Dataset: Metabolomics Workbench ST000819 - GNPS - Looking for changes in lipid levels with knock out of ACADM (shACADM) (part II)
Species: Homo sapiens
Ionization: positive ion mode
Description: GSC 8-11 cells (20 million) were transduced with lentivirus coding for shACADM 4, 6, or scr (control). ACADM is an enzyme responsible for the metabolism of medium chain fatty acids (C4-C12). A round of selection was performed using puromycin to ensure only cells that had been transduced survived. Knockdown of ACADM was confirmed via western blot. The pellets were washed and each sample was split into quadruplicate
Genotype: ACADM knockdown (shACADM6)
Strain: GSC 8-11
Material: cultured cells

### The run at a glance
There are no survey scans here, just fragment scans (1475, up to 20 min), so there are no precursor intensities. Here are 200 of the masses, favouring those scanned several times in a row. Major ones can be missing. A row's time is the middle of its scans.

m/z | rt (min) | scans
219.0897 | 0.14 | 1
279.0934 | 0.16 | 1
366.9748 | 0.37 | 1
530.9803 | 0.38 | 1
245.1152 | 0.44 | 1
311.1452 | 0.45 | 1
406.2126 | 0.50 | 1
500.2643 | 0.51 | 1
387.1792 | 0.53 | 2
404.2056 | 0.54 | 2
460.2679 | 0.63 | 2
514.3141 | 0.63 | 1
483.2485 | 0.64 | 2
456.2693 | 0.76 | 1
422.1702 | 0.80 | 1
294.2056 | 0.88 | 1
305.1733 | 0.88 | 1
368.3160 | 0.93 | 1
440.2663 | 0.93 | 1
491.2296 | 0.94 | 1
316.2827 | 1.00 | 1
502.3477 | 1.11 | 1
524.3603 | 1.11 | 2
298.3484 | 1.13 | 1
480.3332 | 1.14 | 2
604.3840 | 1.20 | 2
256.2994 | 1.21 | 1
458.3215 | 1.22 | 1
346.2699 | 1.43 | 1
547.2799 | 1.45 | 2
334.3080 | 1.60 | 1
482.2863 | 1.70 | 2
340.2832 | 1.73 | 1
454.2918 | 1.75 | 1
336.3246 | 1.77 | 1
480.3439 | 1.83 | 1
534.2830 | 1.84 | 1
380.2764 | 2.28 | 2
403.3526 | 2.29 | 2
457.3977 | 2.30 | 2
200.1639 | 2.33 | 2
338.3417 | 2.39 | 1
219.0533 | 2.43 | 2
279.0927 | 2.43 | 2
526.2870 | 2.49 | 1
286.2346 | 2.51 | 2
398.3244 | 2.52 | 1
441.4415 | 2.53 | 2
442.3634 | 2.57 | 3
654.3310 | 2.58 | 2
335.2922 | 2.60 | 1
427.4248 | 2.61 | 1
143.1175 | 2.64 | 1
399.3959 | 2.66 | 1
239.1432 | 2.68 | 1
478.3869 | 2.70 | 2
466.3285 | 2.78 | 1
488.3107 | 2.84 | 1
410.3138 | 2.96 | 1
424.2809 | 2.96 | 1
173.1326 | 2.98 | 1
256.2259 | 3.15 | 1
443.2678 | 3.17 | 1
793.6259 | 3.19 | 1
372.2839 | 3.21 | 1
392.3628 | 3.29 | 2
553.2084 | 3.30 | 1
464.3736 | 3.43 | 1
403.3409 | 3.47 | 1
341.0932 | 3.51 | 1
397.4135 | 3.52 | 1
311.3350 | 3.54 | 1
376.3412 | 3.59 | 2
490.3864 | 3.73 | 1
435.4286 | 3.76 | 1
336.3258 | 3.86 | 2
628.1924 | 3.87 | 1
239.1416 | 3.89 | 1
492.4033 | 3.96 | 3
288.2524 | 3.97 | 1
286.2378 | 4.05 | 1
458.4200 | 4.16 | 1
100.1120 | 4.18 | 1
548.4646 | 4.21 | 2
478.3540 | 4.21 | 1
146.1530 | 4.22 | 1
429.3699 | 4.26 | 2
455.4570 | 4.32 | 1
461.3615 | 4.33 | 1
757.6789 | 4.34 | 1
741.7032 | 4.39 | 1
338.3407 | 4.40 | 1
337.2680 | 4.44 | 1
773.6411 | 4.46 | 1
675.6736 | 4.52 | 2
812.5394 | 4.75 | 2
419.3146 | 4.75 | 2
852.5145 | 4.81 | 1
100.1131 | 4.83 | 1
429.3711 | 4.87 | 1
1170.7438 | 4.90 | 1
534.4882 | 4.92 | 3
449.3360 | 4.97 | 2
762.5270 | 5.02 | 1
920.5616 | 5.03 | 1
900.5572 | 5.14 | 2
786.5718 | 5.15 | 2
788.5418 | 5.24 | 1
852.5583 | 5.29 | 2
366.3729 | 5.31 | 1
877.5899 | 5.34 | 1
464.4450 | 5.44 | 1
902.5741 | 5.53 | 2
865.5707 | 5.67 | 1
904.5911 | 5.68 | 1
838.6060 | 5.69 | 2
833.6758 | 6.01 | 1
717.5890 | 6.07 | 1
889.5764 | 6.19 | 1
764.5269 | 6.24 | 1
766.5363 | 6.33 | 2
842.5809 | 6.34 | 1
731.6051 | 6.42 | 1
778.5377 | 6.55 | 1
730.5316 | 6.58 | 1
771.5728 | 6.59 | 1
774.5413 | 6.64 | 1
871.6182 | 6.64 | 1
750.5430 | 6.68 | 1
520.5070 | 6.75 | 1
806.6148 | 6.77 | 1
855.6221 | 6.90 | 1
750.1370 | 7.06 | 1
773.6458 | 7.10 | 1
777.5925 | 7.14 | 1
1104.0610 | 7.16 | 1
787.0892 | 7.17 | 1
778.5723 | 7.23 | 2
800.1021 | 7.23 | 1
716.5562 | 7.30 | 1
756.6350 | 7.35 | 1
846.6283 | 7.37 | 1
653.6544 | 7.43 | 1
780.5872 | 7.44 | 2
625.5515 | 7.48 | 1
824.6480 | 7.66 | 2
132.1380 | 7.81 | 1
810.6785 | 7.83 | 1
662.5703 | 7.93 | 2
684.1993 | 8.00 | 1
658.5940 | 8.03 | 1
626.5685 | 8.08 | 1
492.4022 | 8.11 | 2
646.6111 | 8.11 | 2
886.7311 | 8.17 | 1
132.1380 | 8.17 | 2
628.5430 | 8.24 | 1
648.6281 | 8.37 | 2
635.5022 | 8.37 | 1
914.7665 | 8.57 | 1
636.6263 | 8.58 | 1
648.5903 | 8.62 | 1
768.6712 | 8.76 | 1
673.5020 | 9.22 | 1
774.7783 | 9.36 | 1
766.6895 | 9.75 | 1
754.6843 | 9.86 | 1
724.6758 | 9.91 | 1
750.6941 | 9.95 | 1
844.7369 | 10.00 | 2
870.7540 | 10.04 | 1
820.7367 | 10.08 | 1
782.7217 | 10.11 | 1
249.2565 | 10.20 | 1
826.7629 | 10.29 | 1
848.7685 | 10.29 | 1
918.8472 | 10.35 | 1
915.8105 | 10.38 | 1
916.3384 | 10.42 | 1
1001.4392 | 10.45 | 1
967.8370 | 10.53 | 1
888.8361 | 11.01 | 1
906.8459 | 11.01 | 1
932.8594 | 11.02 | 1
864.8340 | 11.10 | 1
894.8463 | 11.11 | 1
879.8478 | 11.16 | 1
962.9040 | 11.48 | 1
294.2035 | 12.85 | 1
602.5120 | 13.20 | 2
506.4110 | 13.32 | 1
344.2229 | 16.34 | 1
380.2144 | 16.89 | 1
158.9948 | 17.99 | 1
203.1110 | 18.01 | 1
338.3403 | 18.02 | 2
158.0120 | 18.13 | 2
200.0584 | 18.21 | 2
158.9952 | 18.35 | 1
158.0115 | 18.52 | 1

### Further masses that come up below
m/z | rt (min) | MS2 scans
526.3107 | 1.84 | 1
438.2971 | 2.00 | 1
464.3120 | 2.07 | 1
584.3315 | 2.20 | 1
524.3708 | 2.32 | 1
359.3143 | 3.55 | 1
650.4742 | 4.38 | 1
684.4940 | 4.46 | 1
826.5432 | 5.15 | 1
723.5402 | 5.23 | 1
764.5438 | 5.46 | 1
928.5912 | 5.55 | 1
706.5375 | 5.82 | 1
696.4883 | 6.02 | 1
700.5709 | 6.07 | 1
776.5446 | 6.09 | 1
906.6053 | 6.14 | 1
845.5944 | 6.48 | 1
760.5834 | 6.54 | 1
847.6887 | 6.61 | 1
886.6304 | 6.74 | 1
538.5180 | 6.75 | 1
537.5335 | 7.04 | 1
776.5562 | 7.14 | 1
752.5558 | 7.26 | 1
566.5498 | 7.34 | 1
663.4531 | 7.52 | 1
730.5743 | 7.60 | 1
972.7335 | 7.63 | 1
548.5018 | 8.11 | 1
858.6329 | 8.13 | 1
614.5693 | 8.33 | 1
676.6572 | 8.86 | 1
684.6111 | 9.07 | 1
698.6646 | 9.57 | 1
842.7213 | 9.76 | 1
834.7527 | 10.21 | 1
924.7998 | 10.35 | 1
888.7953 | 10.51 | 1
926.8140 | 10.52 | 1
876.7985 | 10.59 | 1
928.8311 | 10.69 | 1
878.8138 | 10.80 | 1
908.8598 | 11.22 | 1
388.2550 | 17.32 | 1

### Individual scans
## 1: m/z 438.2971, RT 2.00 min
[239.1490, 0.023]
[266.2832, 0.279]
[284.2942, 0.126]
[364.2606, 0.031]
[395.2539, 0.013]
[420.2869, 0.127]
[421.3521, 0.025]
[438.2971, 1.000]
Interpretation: LPE O-16:1, C21H44NO6P, [M+H]+ (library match).
Fragment ions:
266.2832 = C18H36N+
284.2942 = C18H38NO+
364.2606 = C18H39NO4P+ (loss of C3H6O2)
420.2869 = C21H43NO5P+ (loss of H2O)
438.2971 = precursor

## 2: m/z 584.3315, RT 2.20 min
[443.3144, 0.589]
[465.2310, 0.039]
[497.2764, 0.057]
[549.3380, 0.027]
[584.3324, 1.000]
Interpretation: PE 25:5, C30H50NO8P, [M+H]+; phosphatidylethanolamine by its class-specific fragments.
Fragment ions:
443.3144 = C28H43O4+
584.3324 = precursor

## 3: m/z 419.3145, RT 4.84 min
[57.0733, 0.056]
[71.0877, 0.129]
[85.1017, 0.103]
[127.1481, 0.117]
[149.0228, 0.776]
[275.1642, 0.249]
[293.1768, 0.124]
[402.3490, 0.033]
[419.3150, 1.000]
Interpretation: Likely Diisononyl phthalate, CC(C)CCCCCCOC(=O)c1ccccc1C(=O)OCCCCCCC(C)C or a close isomer (C26H42O4, [M+H]+).
Structure candidates for C26H42O4 [M+H]+, most likely first:
Diisononyl phthalate, CC(C)CCCCCCOC(=O)c1ccccc1C(=O)OCCCCCCC(C)C, p=0.43
Bis(3,5,5-trimethylhexyl) phthalate, CC(CCOC(=O)c1ccccc1C(=O)OCCC(C)CC(C)(C)C)CC(C)(C)C, p=0.08
not listed, p=0.49
Fragment ions:
85.1017 = C6H13+
127.1481 = C9H19+
149.0228 = C8H5O3+
275.1642 = C17H23O3+
419.3150 = precursor

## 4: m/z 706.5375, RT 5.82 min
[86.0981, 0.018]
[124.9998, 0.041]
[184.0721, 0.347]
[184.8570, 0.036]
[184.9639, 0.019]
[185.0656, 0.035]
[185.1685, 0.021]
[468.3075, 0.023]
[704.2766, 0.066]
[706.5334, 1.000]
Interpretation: Fragments are those of a phosphatidylcholine. Mass fits PC 30:0, C38H76NO8P, as [M+H]+.
Fragment ions:
124.9998 = C2H6O4P+
184.0721 = C5H15NO4P+
468.3075 = C22H47NO7P+
706.5334 = precursor

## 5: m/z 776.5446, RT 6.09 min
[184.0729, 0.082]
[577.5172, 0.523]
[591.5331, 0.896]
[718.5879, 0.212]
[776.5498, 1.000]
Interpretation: PS 35:1, C41H78NO10P, [M+H]+; phosphatidylserine by its class-specific fragments.
Fragment ions:
577.5172 = C37H69O4+
591.5331 = C38H71O4+
776.5498 = precursor

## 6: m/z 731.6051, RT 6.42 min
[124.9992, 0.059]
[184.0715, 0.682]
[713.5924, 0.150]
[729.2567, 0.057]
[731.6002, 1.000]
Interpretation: Fragments are those of a sphingomyelin. Mass fits SM 36:1;O2, C41H83N2O6P, as [M+H]+.
Fragment ions:
124.9992 = C2H6O4P+
713.5924 = C41H82N2O5P+ (loss of H2O)
731.6002 = precursor

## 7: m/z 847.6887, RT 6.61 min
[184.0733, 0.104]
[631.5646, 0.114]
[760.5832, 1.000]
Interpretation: Probably PC 39:1, C47H92NO8P, as [M+NH4]+.
Fragment ions:
184.0733 = C5H15NO4P+
760.5832 = C42H83NO8P+ (loss of C5H13N)

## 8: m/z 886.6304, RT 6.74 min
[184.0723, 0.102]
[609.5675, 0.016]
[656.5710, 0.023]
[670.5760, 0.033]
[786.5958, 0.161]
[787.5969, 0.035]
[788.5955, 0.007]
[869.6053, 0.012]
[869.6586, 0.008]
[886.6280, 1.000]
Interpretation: PC 44:8, C52H88NO8P, [M+H]+; phosphatidylcholine by its class-specific fragments.
Fragment ions:
184.0723 = C5H15NO4P+
670.5760 = C43H76NO4+
788.5955 = C47H83NO6P+ (loss of C5H6O2)
869.6053 = C52H86O8P+ (loss of NH3)
886.6280 = precursor

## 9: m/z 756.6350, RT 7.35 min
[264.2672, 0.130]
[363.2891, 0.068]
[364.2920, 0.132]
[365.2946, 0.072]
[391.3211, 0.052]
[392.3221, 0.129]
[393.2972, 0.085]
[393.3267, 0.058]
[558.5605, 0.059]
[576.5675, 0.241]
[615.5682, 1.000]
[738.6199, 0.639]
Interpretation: Lipid HexCer 38:1;O2 (C44H85NO8, [M+H]+); chains and positions are not fixed.
Fragment ions:
264.2672 = C18H34N+
363.2891 = C23H39O3+
391.3211 = C25H43O3+
393.2972 = C24H41O4+
558.5605 = C38H72NO+
576.5675 = C38H74NO2+
615.5682 = C41H75O3+
738.6199 = C44H84NO7+ (loss of H2O)

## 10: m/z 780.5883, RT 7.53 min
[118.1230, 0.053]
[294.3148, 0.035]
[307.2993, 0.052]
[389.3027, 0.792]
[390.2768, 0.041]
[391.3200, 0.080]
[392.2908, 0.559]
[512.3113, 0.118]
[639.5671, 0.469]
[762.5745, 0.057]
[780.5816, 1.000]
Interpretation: Level 3: C45H82NO7P | [M+H]+ | PE O-40:5 or isomer.
Fragment ions:
294.3148 = C20H40N+
307.2993 = C21H39O+
389.3027 = C25H41O3+
392.2908 = C20H43NO4P+
512.3113 = C27H47NO6P+
639.5671 = C43H75O3+
762.5745 = C45H81NO6P+ (loss of H2O)
780.5816 = precursor

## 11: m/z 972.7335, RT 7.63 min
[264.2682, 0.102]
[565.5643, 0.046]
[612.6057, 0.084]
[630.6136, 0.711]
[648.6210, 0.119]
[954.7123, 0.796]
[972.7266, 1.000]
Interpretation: [M+H]+ of C54H101NO13. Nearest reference: Hex2Cer 18:1;O2/24:1; the fit is partial.
Fragment ions:
264.2682 = C18H34N+
612.6057 = C42H78NO+
630.6136 = C42H80NO2+
972.7266 = precursor

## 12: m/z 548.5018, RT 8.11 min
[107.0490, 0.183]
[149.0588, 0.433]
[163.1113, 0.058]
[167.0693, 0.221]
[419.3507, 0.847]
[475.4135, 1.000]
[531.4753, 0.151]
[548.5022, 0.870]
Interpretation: Likely Irganox 1076, CCCCCCCCCCCCCCCCCCOC(=O)CCc1cc(C(C)(C)C)c(O)c(C(C)(C)C)c1 or a close isomer (C35H62O3, [M+NH4]+). Class: Fatty Acyls.
Structure candidates for C35H62O3 [M+NH4]+, most likely first:
Irganox 1076, CCCCCCCCCCCCCCCCCCOC(=O)CCc1cc(C(C)(C)C)c(O)c(C(C)(C)C)c1, p=0.39
octadecyl 3-(2,3-ditert-butyl-4-hydroxyphenyl)propanoate, CCCCCCCCCCCCCCCCCCOC(=O)CCc1ccc(O)c(C(C)(C)C)c1C(C)(C)C, p=0.03
not listed, p=0.58
Fragment ions:
107.0490 = C7H7O+
149.0588 = C9H9O2+
163.1113 = C11H15O+
167.0693 = C9H11O3+
419.3507 = C27H47O3+
475.4135 = C31H55O3+ (loss of C4H11N)
531.4753 = C35H63O3+ (loss of NH3)
548.5022 = precursor

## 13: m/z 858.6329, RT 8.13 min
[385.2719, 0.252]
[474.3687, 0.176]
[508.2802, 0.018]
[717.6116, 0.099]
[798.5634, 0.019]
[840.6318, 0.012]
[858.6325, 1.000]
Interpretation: Tentatively the lipid PE O-46:8 (C51H88NO7P, [M+H]+).
Fragment ions:
474.3687 = C26H53NO4P+
508.2802 = C27H43NO6P+
858.6325 = precursor

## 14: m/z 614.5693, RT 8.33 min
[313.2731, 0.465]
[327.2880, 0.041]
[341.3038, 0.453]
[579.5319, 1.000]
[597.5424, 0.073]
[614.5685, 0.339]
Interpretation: The fragments point to diacylglycerol: DG 16:0_18:0, C37H72O5, [M+NH4]+.
Fragment ions:
313.2731 = C19H37O3+
327.2880 = C20H39O3+
341.3038 = C21H41O3+
579.5319 = C37H71O4+ (loss of H2O + NH3)
597.5424 = C37H73O5+ (loss of NH3)
614.5685 = precursor

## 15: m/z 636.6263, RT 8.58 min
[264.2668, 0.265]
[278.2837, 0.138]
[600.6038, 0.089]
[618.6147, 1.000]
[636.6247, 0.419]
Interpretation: Tentatively the lipid Cer 41:1;O2 (C41H81NO3, [M+H]+).
Fragment ions:
264.2668 = C18H34N+
278.2837 = C19H36N+
600.6038 = C41H78NO+ (loss of 2 H2O)
618.6147 = C41H80NO2+ (loss of H2O)
636.6247 = precursor

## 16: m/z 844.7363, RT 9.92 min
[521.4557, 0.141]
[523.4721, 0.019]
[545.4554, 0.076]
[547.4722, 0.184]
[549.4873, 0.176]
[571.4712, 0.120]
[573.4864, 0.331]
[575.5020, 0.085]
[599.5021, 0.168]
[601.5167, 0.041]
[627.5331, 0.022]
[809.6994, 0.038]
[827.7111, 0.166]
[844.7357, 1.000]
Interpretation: triacylglycerol; TG 50:4; C53H94O6; [M+NH4]+.
Fragment ions:
521.4557 = C33H61O4+
523.4721 = C33H63O4+
545.4554 = C35H61O4+
547.4722 = C35H63O4+
549.4873 = C35H65O4+
571.4712 = C37H63O4+
573.4864 = C37H65O4+
575.5020 = C37H67O4+
599.5021 = C39H67O4+
601.5167 = C39H69O4+
627.5331 = C41H71O4+
809.6994 = C53H93O5+ (loss of H2O + NH3)
827.7111 = C53H95O6+ (loss of NH3)
844.7357 = precursor

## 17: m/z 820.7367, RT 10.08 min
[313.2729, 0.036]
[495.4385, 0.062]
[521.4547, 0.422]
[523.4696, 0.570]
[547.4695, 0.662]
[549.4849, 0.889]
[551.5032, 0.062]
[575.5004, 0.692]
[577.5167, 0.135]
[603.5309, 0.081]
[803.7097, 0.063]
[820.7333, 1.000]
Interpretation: [M+NH4]+ of TG 48:2, C51H94O6 (rule-based lipid annotation).
Fragment ions:
313.2729 = C19H37O3+
495.4385 = C31H59O4+
521.4547 = C33H61O4+
523.4696 = C33H63O4+
547.4695 = C35H63O4+
549.4849 = C35H65O4+
551.5032 = C35H67O4+
575.5004 = C37H67O4+
577.5167 = C37H69O4+
603.5309 = C39H71O4+
803.7097 = C51H95O6+ (loss of NH3)
820.7333 = precursor

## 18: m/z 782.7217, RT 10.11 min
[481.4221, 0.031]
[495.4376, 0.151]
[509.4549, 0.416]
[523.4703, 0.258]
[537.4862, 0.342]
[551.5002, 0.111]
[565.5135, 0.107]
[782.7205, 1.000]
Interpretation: Level 3: TG 45:0 | C48H92O6 | [M+NH4]+.
Fragment ions:
481.4221 = C30H57O4+
495.4376 = C31H59O4+
509.4549 = C32H61O4+
523.4703 = C33H63O4+
537.4862 = C34H65O4+
551.5002 = C35H67O4+
782.7205 = precursor

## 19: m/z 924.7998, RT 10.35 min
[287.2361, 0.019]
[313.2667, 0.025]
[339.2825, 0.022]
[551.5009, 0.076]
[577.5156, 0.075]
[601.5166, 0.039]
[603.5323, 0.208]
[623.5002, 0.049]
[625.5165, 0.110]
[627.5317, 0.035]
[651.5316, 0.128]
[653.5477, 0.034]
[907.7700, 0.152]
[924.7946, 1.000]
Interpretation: triacylglycerol; TG 56:6; C59H102O6; [M+NH4]+.
Fragment ions:
287.2361 = C20H31O+
551.5009 = C35H67O4+
577.5156 = C37H69O4+
601.5166 = C39H69O4+
603.5323 = C39H71O4+
623.5002 = C41H67O4+
625.5165 = C41H69O4+
627.5317 = C41H71O4+
651.5316 = C43H71O4+
653.5477 = C43H73O4+
907.7700 = C59H103O6+ (loss of NH3)
924.7946 = precursor

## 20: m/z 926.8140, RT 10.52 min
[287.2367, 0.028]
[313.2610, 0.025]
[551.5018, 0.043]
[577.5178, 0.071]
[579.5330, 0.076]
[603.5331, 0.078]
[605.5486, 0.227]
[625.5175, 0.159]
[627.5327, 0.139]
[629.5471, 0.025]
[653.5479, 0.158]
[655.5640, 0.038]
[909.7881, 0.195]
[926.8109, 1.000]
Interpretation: Lipid: TG 56:5 (C59H104O6, [M+NH4]+).
Fragment ions:
287.2367 = C20H31O+
551.5018 = C35H67O4+
577.5178 = C37H69O4+
579.5330 = C37H71O4+
603.5331 = C39H71O4+
605.5486 = C39H73O4+
625.5175 = C41H69O4+
627.5327 = C41H71O4+
629.5471 = C41H73O4+
653.5479 = C43H73O4+
655.5640 = C43H75O4+
909.7881 = C59H105O6+ (loss of NH3)
926.8109 = precursor

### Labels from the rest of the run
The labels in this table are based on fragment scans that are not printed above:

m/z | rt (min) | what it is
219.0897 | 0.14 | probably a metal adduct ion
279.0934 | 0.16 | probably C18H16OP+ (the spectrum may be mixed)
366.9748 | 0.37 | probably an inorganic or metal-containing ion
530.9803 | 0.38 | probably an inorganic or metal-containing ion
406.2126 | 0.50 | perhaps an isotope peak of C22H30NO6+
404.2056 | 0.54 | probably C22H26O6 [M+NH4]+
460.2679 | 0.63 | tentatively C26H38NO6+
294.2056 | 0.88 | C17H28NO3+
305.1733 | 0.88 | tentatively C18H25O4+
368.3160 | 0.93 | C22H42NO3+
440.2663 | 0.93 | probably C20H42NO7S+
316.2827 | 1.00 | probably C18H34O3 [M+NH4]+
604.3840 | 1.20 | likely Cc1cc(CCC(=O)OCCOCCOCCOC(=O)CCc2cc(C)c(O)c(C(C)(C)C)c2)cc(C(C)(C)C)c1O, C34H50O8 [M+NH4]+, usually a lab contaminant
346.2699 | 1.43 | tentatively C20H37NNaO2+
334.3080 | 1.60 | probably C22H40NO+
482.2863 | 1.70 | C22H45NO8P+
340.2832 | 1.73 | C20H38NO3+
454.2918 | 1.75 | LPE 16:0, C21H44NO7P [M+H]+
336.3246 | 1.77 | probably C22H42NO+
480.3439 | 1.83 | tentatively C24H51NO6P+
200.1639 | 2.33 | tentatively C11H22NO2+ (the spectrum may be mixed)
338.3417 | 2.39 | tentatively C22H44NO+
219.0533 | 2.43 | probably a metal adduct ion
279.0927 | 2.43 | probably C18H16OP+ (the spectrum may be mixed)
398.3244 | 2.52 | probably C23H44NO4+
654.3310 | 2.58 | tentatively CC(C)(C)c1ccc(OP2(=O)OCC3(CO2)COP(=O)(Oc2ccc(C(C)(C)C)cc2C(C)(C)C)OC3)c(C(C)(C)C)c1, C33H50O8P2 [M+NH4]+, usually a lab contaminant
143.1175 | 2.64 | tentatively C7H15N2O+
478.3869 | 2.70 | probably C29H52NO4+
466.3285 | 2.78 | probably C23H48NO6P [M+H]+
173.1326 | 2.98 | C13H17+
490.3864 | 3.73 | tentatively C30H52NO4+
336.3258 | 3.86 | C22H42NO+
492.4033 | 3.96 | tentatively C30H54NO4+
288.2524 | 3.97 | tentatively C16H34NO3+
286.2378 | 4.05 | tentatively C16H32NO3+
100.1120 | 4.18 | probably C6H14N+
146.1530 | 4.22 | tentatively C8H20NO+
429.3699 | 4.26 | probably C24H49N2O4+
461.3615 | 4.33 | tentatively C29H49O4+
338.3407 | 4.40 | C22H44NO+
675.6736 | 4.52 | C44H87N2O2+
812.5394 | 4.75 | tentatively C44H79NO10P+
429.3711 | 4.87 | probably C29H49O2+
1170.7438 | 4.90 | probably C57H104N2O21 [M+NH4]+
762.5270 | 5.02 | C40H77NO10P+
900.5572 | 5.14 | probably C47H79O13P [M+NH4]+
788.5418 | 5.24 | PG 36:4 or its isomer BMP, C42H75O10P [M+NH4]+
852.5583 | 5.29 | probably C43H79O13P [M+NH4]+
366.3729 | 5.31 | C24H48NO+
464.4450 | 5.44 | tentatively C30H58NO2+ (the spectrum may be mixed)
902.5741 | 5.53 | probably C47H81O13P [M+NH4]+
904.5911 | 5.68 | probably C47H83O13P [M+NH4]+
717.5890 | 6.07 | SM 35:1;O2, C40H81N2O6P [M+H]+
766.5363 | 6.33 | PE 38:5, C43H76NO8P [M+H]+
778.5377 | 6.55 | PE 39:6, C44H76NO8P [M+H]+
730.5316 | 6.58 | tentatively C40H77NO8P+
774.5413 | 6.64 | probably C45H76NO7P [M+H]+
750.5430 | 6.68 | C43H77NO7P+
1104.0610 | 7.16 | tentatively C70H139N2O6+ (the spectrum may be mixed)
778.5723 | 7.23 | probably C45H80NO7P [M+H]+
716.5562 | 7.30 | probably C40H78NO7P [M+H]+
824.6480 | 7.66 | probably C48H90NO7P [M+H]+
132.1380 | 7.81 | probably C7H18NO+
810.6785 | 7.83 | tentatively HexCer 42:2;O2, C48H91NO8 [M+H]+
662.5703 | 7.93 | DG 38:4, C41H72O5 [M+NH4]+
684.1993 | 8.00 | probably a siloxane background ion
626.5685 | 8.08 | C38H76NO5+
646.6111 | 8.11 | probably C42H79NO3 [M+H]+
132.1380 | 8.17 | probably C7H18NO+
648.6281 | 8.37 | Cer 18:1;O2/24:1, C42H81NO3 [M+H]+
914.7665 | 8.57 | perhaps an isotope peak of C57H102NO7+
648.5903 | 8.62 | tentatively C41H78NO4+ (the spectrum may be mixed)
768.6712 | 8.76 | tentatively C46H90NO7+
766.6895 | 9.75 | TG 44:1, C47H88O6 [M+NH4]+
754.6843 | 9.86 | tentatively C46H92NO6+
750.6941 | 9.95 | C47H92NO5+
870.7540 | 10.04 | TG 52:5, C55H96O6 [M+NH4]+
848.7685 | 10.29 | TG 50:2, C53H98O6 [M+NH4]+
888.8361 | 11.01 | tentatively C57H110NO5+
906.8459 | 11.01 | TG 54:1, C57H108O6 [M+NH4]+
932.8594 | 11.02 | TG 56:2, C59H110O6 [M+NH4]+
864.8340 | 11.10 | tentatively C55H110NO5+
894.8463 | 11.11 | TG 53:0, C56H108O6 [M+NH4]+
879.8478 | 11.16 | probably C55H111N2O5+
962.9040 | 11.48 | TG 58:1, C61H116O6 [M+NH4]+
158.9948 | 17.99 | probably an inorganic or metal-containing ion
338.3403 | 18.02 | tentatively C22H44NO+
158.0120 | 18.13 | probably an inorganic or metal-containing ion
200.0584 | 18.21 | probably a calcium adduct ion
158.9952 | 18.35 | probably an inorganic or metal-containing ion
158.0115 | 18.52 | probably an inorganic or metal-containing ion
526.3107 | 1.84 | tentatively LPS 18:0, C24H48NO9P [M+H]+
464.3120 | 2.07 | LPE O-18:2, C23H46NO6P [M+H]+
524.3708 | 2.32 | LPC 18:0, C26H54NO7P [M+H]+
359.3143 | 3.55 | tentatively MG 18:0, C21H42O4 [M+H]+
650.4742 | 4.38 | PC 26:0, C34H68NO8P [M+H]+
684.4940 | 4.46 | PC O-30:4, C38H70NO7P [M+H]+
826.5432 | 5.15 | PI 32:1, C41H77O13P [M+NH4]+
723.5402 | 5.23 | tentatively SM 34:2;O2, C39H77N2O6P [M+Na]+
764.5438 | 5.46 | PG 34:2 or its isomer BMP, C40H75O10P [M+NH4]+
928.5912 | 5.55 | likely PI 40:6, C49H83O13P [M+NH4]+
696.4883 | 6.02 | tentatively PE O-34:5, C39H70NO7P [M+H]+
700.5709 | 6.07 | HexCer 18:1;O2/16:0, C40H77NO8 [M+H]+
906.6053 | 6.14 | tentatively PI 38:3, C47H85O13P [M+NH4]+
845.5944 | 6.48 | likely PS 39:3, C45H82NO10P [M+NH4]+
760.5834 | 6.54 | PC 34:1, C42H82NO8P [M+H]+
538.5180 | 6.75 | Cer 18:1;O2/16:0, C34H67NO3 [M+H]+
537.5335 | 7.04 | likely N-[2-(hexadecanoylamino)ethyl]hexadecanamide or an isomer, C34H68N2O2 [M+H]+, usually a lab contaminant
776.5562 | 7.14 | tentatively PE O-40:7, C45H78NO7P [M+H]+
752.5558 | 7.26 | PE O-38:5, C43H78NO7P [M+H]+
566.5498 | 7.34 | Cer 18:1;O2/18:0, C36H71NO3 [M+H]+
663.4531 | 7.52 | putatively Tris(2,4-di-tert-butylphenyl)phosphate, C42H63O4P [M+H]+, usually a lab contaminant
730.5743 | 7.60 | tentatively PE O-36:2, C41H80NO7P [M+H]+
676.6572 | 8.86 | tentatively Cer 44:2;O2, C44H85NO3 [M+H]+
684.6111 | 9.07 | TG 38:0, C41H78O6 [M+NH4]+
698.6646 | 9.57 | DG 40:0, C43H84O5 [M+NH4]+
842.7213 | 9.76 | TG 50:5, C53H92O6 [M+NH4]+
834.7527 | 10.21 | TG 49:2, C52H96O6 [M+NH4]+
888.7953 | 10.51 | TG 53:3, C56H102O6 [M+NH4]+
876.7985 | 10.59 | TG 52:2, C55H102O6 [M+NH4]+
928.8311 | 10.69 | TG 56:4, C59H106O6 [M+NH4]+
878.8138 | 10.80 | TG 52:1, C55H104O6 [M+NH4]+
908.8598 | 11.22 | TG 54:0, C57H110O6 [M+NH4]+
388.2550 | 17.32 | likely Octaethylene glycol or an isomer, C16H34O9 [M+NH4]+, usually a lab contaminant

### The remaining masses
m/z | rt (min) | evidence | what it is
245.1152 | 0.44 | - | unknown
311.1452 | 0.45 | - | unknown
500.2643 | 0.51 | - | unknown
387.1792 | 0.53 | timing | probably [M+H]+ of the molecule that gives 404.2056 (C22H26O6)
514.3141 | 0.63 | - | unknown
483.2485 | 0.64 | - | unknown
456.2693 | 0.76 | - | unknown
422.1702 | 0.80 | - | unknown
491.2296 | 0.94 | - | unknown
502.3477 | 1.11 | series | likely a PEG-type polymer or detergent, in a series with steps of C2H4O
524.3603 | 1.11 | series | likely a PEG-type polymer or detergent, in a series with steps of C2H4O
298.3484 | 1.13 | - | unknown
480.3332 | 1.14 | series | likely a PEG-type polymer or detergent, in a series with steps of C2H4O
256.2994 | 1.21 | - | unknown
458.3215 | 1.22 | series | likely a PEG-type polymer or detergent, in a series with steps of C2H4O
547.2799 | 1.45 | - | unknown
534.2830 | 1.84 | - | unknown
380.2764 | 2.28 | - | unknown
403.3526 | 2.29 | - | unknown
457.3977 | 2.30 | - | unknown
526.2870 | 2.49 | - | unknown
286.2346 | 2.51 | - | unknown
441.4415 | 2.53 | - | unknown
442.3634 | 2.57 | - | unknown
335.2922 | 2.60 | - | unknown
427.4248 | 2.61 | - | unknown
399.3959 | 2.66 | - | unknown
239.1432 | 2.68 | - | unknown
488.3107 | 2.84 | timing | probably [M+Na]+ of the molecule that gives 466.3285 (C23H48NO6P)
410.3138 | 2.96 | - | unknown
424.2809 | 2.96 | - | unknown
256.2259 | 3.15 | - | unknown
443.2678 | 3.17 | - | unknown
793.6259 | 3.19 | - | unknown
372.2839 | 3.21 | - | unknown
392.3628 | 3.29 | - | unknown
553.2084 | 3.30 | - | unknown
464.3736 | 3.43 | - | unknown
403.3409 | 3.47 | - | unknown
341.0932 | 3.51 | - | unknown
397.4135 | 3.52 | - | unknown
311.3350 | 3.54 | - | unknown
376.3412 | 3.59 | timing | probably [M+NH4]+ of the molecule that gives 359.3143 (tentatively MG 18:0)
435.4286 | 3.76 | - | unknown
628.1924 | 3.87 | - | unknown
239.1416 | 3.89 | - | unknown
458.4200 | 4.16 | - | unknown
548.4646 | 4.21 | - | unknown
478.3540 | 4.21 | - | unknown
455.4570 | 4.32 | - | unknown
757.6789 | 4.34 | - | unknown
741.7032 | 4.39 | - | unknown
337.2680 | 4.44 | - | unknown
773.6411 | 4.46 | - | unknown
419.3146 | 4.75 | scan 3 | likely Diisononyl phthalate or an isomer, C26H42O4 [M+H]+, usually a lab contaminant
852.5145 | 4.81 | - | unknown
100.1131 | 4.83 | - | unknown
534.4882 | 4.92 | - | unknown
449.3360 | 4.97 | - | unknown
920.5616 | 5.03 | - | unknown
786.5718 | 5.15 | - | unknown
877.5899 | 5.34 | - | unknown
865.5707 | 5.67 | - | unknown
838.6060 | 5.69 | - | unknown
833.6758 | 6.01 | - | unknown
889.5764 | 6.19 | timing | probably [M+H]+ of the molecule that gives 906.6053 (tentatively PI 38:3)
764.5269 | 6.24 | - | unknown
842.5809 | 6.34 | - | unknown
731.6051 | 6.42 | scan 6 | SM 36:1;O2, C41H83N2O6P [M+H]+
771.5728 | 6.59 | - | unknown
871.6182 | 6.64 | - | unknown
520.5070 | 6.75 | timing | probably [M+H-H2O]+ of the molecule that gives 538.5180 (Cer 18:1;O2/16:0)
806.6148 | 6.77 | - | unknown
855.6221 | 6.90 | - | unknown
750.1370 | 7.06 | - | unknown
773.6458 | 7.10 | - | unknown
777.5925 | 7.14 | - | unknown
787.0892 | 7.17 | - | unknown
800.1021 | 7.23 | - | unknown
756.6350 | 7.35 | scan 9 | HexCer 38:1;O2, C44H85NO8 [M+H]+
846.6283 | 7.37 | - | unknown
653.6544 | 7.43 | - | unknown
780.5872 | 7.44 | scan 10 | tentatively PE O-40:5 or an isomer, C45H82NO7P [M+H]+
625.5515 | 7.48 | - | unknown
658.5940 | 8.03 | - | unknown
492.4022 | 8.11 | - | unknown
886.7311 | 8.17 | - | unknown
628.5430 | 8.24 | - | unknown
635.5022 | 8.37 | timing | probably [M+K]+ of the molecule that gives 614.5693 (DG 16:0_18:0)
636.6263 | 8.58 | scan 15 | tentatively Cer 41:1;O2, C41H81NO3 [M+H]+
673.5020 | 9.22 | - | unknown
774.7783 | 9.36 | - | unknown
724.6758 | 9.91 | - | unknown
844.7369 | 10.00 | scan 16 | TG 50:4, C53H94O6 [M+NH4]+
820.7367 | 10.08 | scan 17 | TG 48:2, C51H94O6 [M+NH4]+
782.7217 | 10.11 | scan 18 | TG 45:0, C48H92O6 [M+NH4]+
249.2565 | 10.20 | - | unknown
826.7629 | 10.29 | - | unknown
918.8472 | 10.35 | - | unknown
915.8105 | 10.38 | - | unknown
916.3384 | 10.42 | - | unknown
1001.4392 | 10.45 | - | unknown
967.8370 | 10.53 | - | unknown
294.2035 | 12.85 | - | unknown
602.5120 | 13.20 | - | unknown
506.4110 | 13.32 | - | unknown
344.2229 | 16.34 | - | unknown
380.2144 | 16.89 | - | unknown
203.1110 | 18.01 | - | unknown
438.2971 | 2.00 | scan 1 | putatively LPE O-16:1, C21H44NO6P [M+H]+
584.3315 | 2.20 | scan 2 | PE 25:5, C30H50NO8P [M+H]+
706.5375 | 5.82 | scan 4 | PC 30:0, C38H76NO8P [M+H]+
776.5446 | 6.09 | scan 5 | PS 35:1, C41H78NO10P [M+H]+
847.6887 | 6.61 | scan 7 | likely PC 39:1, C47H92NO8P [M+NH4]+
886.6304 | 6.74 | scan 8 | PC 44:8, C52H88NO8P [M+H]+
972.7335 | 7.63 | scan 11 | tentatively Hex2Cer 18:1;O2/24:1 or an isomer, C54H101NO13 [M+H]+
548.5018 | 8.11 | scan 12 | likely Irganox 1076 or an isomer, C35H62O3 [M+NH4]+, usually a lab contaminant
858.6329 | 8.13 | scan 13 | tentatively PE O-46:8, C51H88NO7P [M+H]+
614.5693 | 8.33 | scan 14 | DG 16:0_18:0, C37H72O5 [M+NH4]+
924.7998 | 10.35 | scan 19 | TG 56:6, C59H102O6 [M+NH4]+
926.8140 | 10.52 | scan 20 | TG 56:5, C59H104O6 [M+NH4]+

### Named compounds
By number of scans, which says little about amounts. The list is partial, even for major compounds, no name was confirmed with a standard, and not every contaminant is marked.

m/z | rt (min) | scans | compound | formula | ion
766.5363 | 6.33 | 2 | PE 38:5 | C43H76NO8P | [M+H]+
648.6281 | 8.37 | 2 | Cer 18:1;O2/24:1 | C42H81NO3 | [M+H]+
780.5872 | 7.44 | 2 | tentatively PE O-40:5 or an isomer | C45H82NO7P | [M+H]+
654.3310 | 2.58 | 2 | tentatively CC(C)(C)c1ccc(OP2(=O)OCC3(CO2)COP(=O)(Oc2ccc(C(C)(C)C)cc2C(C)(C)C)OC3)c(C(C)(C)C)c1, usually a lab contaminant | C33H50O8P2 | [M+NH4]+
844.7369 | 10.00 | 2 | TG 50:4 | C53H94O6 | [M+NH4]+
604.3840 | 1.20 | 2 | likely Cc1cc(CCC(=O)OCCOCCOCCOC(=O)CCc2cc(C)c(O)c(C(C)(C)C)c2)cc(C(C)(C)C)c1O, usually a lab contaminant | C34H50O8 | [M+NH4]+
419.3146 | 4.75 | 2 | likely Diisononyl phthalate or an isomer, usually a lab contaminant | C26H42O4 | [M+H]+
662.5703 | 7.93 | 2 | DG 38:4 | C41H72O5 | [M+NH4]+
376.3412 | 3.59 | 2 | tentatively MG 18:0 | C21H42O4 | probably [M+NH4]+
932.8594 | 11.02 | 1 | TG 56:2 | C59H110O6 | [M+NH4]+
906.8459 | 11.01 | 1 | TG 54:1 | C57H108O6 | [M+NH4]+
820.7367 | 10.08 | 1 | TG 48:2 | C51H94O6 | [M+NH4]+
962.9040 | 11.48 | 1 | TG 58:1 | C61H116O6 | [M+NH4]+
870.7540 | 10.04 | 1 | TG 52:5 | C55H96O6 | [M+NH4]+
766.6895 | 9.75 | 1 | TG 44:1 | C47H88O6 | [M+NH4]+
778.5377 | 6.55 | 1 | PE 39:6 | C44H76NO8P | [M+H]+
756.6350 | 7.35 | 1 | HexCer 38:1;O2 | C44H85NO8 | [M+H]+
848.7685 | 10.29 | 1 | TG 50:2 | C53H98O6 | [M+NH4]+
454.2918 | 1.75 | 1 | LPE 16:0 | C21H44NO7P | [M+H]+
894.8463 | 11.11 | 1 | TG 53:0 | C56H108O6 | [M+NH4]+
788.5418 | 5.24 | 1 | PG 36:4 or its isomer BMP | C42H75O10P | [M+NH4]+
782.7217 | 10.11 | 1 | TG 45:0 | C48H92O6 | [M+NH4]+
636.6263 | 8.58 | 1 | tentatively Cer 41:1;O2 | C41H81NO3 | [M+H]+
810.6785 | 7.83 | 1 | tentatively HexCer 42:2;O2 | C48H91NO8 | [M+H]+
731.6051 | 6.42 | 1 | SM 36:1;O2 | C41H83N2O6P | [M+H]+
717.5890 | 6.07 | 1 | SM 35:1;O2 | C40H81N2O6P | [M+H]+
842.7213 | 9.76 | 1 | TG 50:5 | C53H92O6 | [M+NH4]+
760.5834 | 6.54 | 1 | PC 34:1 | C42H82NO8P | [M+H]+
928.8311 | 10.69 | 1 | TG 56:4 | C59H106O6 | [M+NH4]+
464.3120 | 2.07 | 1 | LPE O-18:2 | C23H46NO6P | [M+H]+
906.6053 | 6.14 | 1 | tentatively PI 38:3 | C47H85O13P | [M+NH4]+
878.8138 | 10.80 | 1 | TG 52:1 | C55H104O6 | [M+NH4]+
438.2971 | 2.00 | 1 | putatively LPE O-16:1 | C21H44NO6P | [M+H]+
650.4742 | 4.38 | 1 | PC 26:0 | C34H68NO8P | [M+H]+
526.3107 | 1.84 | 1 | tentatively LPS 18:0 | C24H48NO9P | [M+H]+
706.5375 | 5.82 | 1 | PC 30:0 | C38H76NO8P | [M+H]+
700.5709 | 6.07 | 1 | HexCer 18:1;O2/16:0 | C40H77NO8 | [M+H]+
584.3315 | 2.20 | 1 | PE 25:5 | C30H50NO8P | [M+H]+
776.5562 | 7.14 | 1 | tentatively PE O-40:7 | C45H78NO7P | [M+H]+
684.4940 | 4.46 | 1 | PC O-30:4 | C38H70NO7P | [M+H]+
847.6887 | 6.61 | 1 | likely PC 39:1 | C47H92NO8P | [M+NH4]+
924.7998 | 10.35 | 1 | TG 56:6 | C59H102O6 | [M+NH4]+
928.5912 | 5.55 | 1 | likely PI 40:6 | C49H83O13P | [M+NH4]+
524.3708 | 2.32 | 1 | LPC 18:0 | C26H54NO7P | [M+H]+
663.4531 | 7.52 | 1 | putatively Tris(2,4-di-tert-butylphenyl)phosphate, usually a lab contaminant | C42H63O4P | [M+H]+
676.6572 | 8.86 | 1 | tentatively Cer 44:2;O2 | C44H85NO3 | [M+H]+
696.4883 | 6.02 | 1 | tentatively PE O-34:5 | C39H70NO7P | [M+H]+
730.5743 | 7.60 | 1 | tentatively PE O-36:2 | C41H80NO7P | [M+H]+
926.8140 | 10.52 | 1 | TG 56:5 | C59H104O6 | [M+NH4]+
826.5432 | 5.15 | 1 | PI 32:1 | C41H77O13P | [M+NH4]+
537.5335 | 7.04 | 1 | likely N-[2-(hexadecanoylamino)ethyl]hexadecanamide or an isomer, usually a lab contaminant | C34H68N2O2 | [M+H]+
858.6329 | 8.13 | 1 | tentatively PE O-46:8 | C51H88NO7P | [M+H]+
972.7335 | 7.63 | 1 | tentatively Hex2Cer 18:1;O2/24:1 or an isomer | C54H101NO13 | [M+H]+
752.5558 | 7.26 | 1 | PE O-38:5 | C43H78NO7P | [M+H]+
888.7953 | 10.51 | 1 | TG 53:3 | C56H102O6 | [M+NH4]+
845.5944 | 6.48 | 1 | likely PS 39:3 | C45H82NO10P | [M+NH4]+
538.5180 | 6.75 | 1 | Cer 18:1;O2/16:0 | C34H67NO3 | [M+H]+
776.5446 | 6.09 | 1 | PS 35:1 | C41H78NO10P | [M+H]+
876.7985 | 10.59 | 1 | TG 52:2 | C55H102O6 | [M+NH4]+
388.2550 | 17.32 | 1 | likely Octaethylene glycol or an isomer, usually a lab contaminant | C16H34O9 | [M+NH4]+
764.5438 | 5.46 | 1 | PG 34:2 or its isomer BMP | C40H75O10P | [M+NH4]+
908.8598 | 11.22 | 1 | TG 54:0 | C57H110O6 | [M+NH4]+
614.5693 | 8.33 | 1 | DG 16:0_18:0 | C37H72O5 | [M+NH4]+
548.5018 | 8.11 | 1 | likely Irganox 1076 or an isomer, usually a lab contaminant | C35H62O3 | [M+NH4]+
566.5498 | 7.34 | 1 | Cer 18:1;O2/18:0 | C36H71NO3 | [M+H]+
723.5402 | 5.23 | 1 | tentatively SM 34:2;O2 | C39H77N2O6P | [M+Na]+
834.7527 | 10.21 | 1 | TG 49:2 | C52H96O6 | [M+NH4]+
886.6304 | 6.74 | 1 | PC 44:8 | C52H88NO8P | [M+H]+
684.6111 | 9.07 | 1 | TG 38:0 | C41H78O6 | [M+NH4]+
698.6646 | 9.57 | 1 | DG 40:0 | C43H84O5 | [M+NH4]+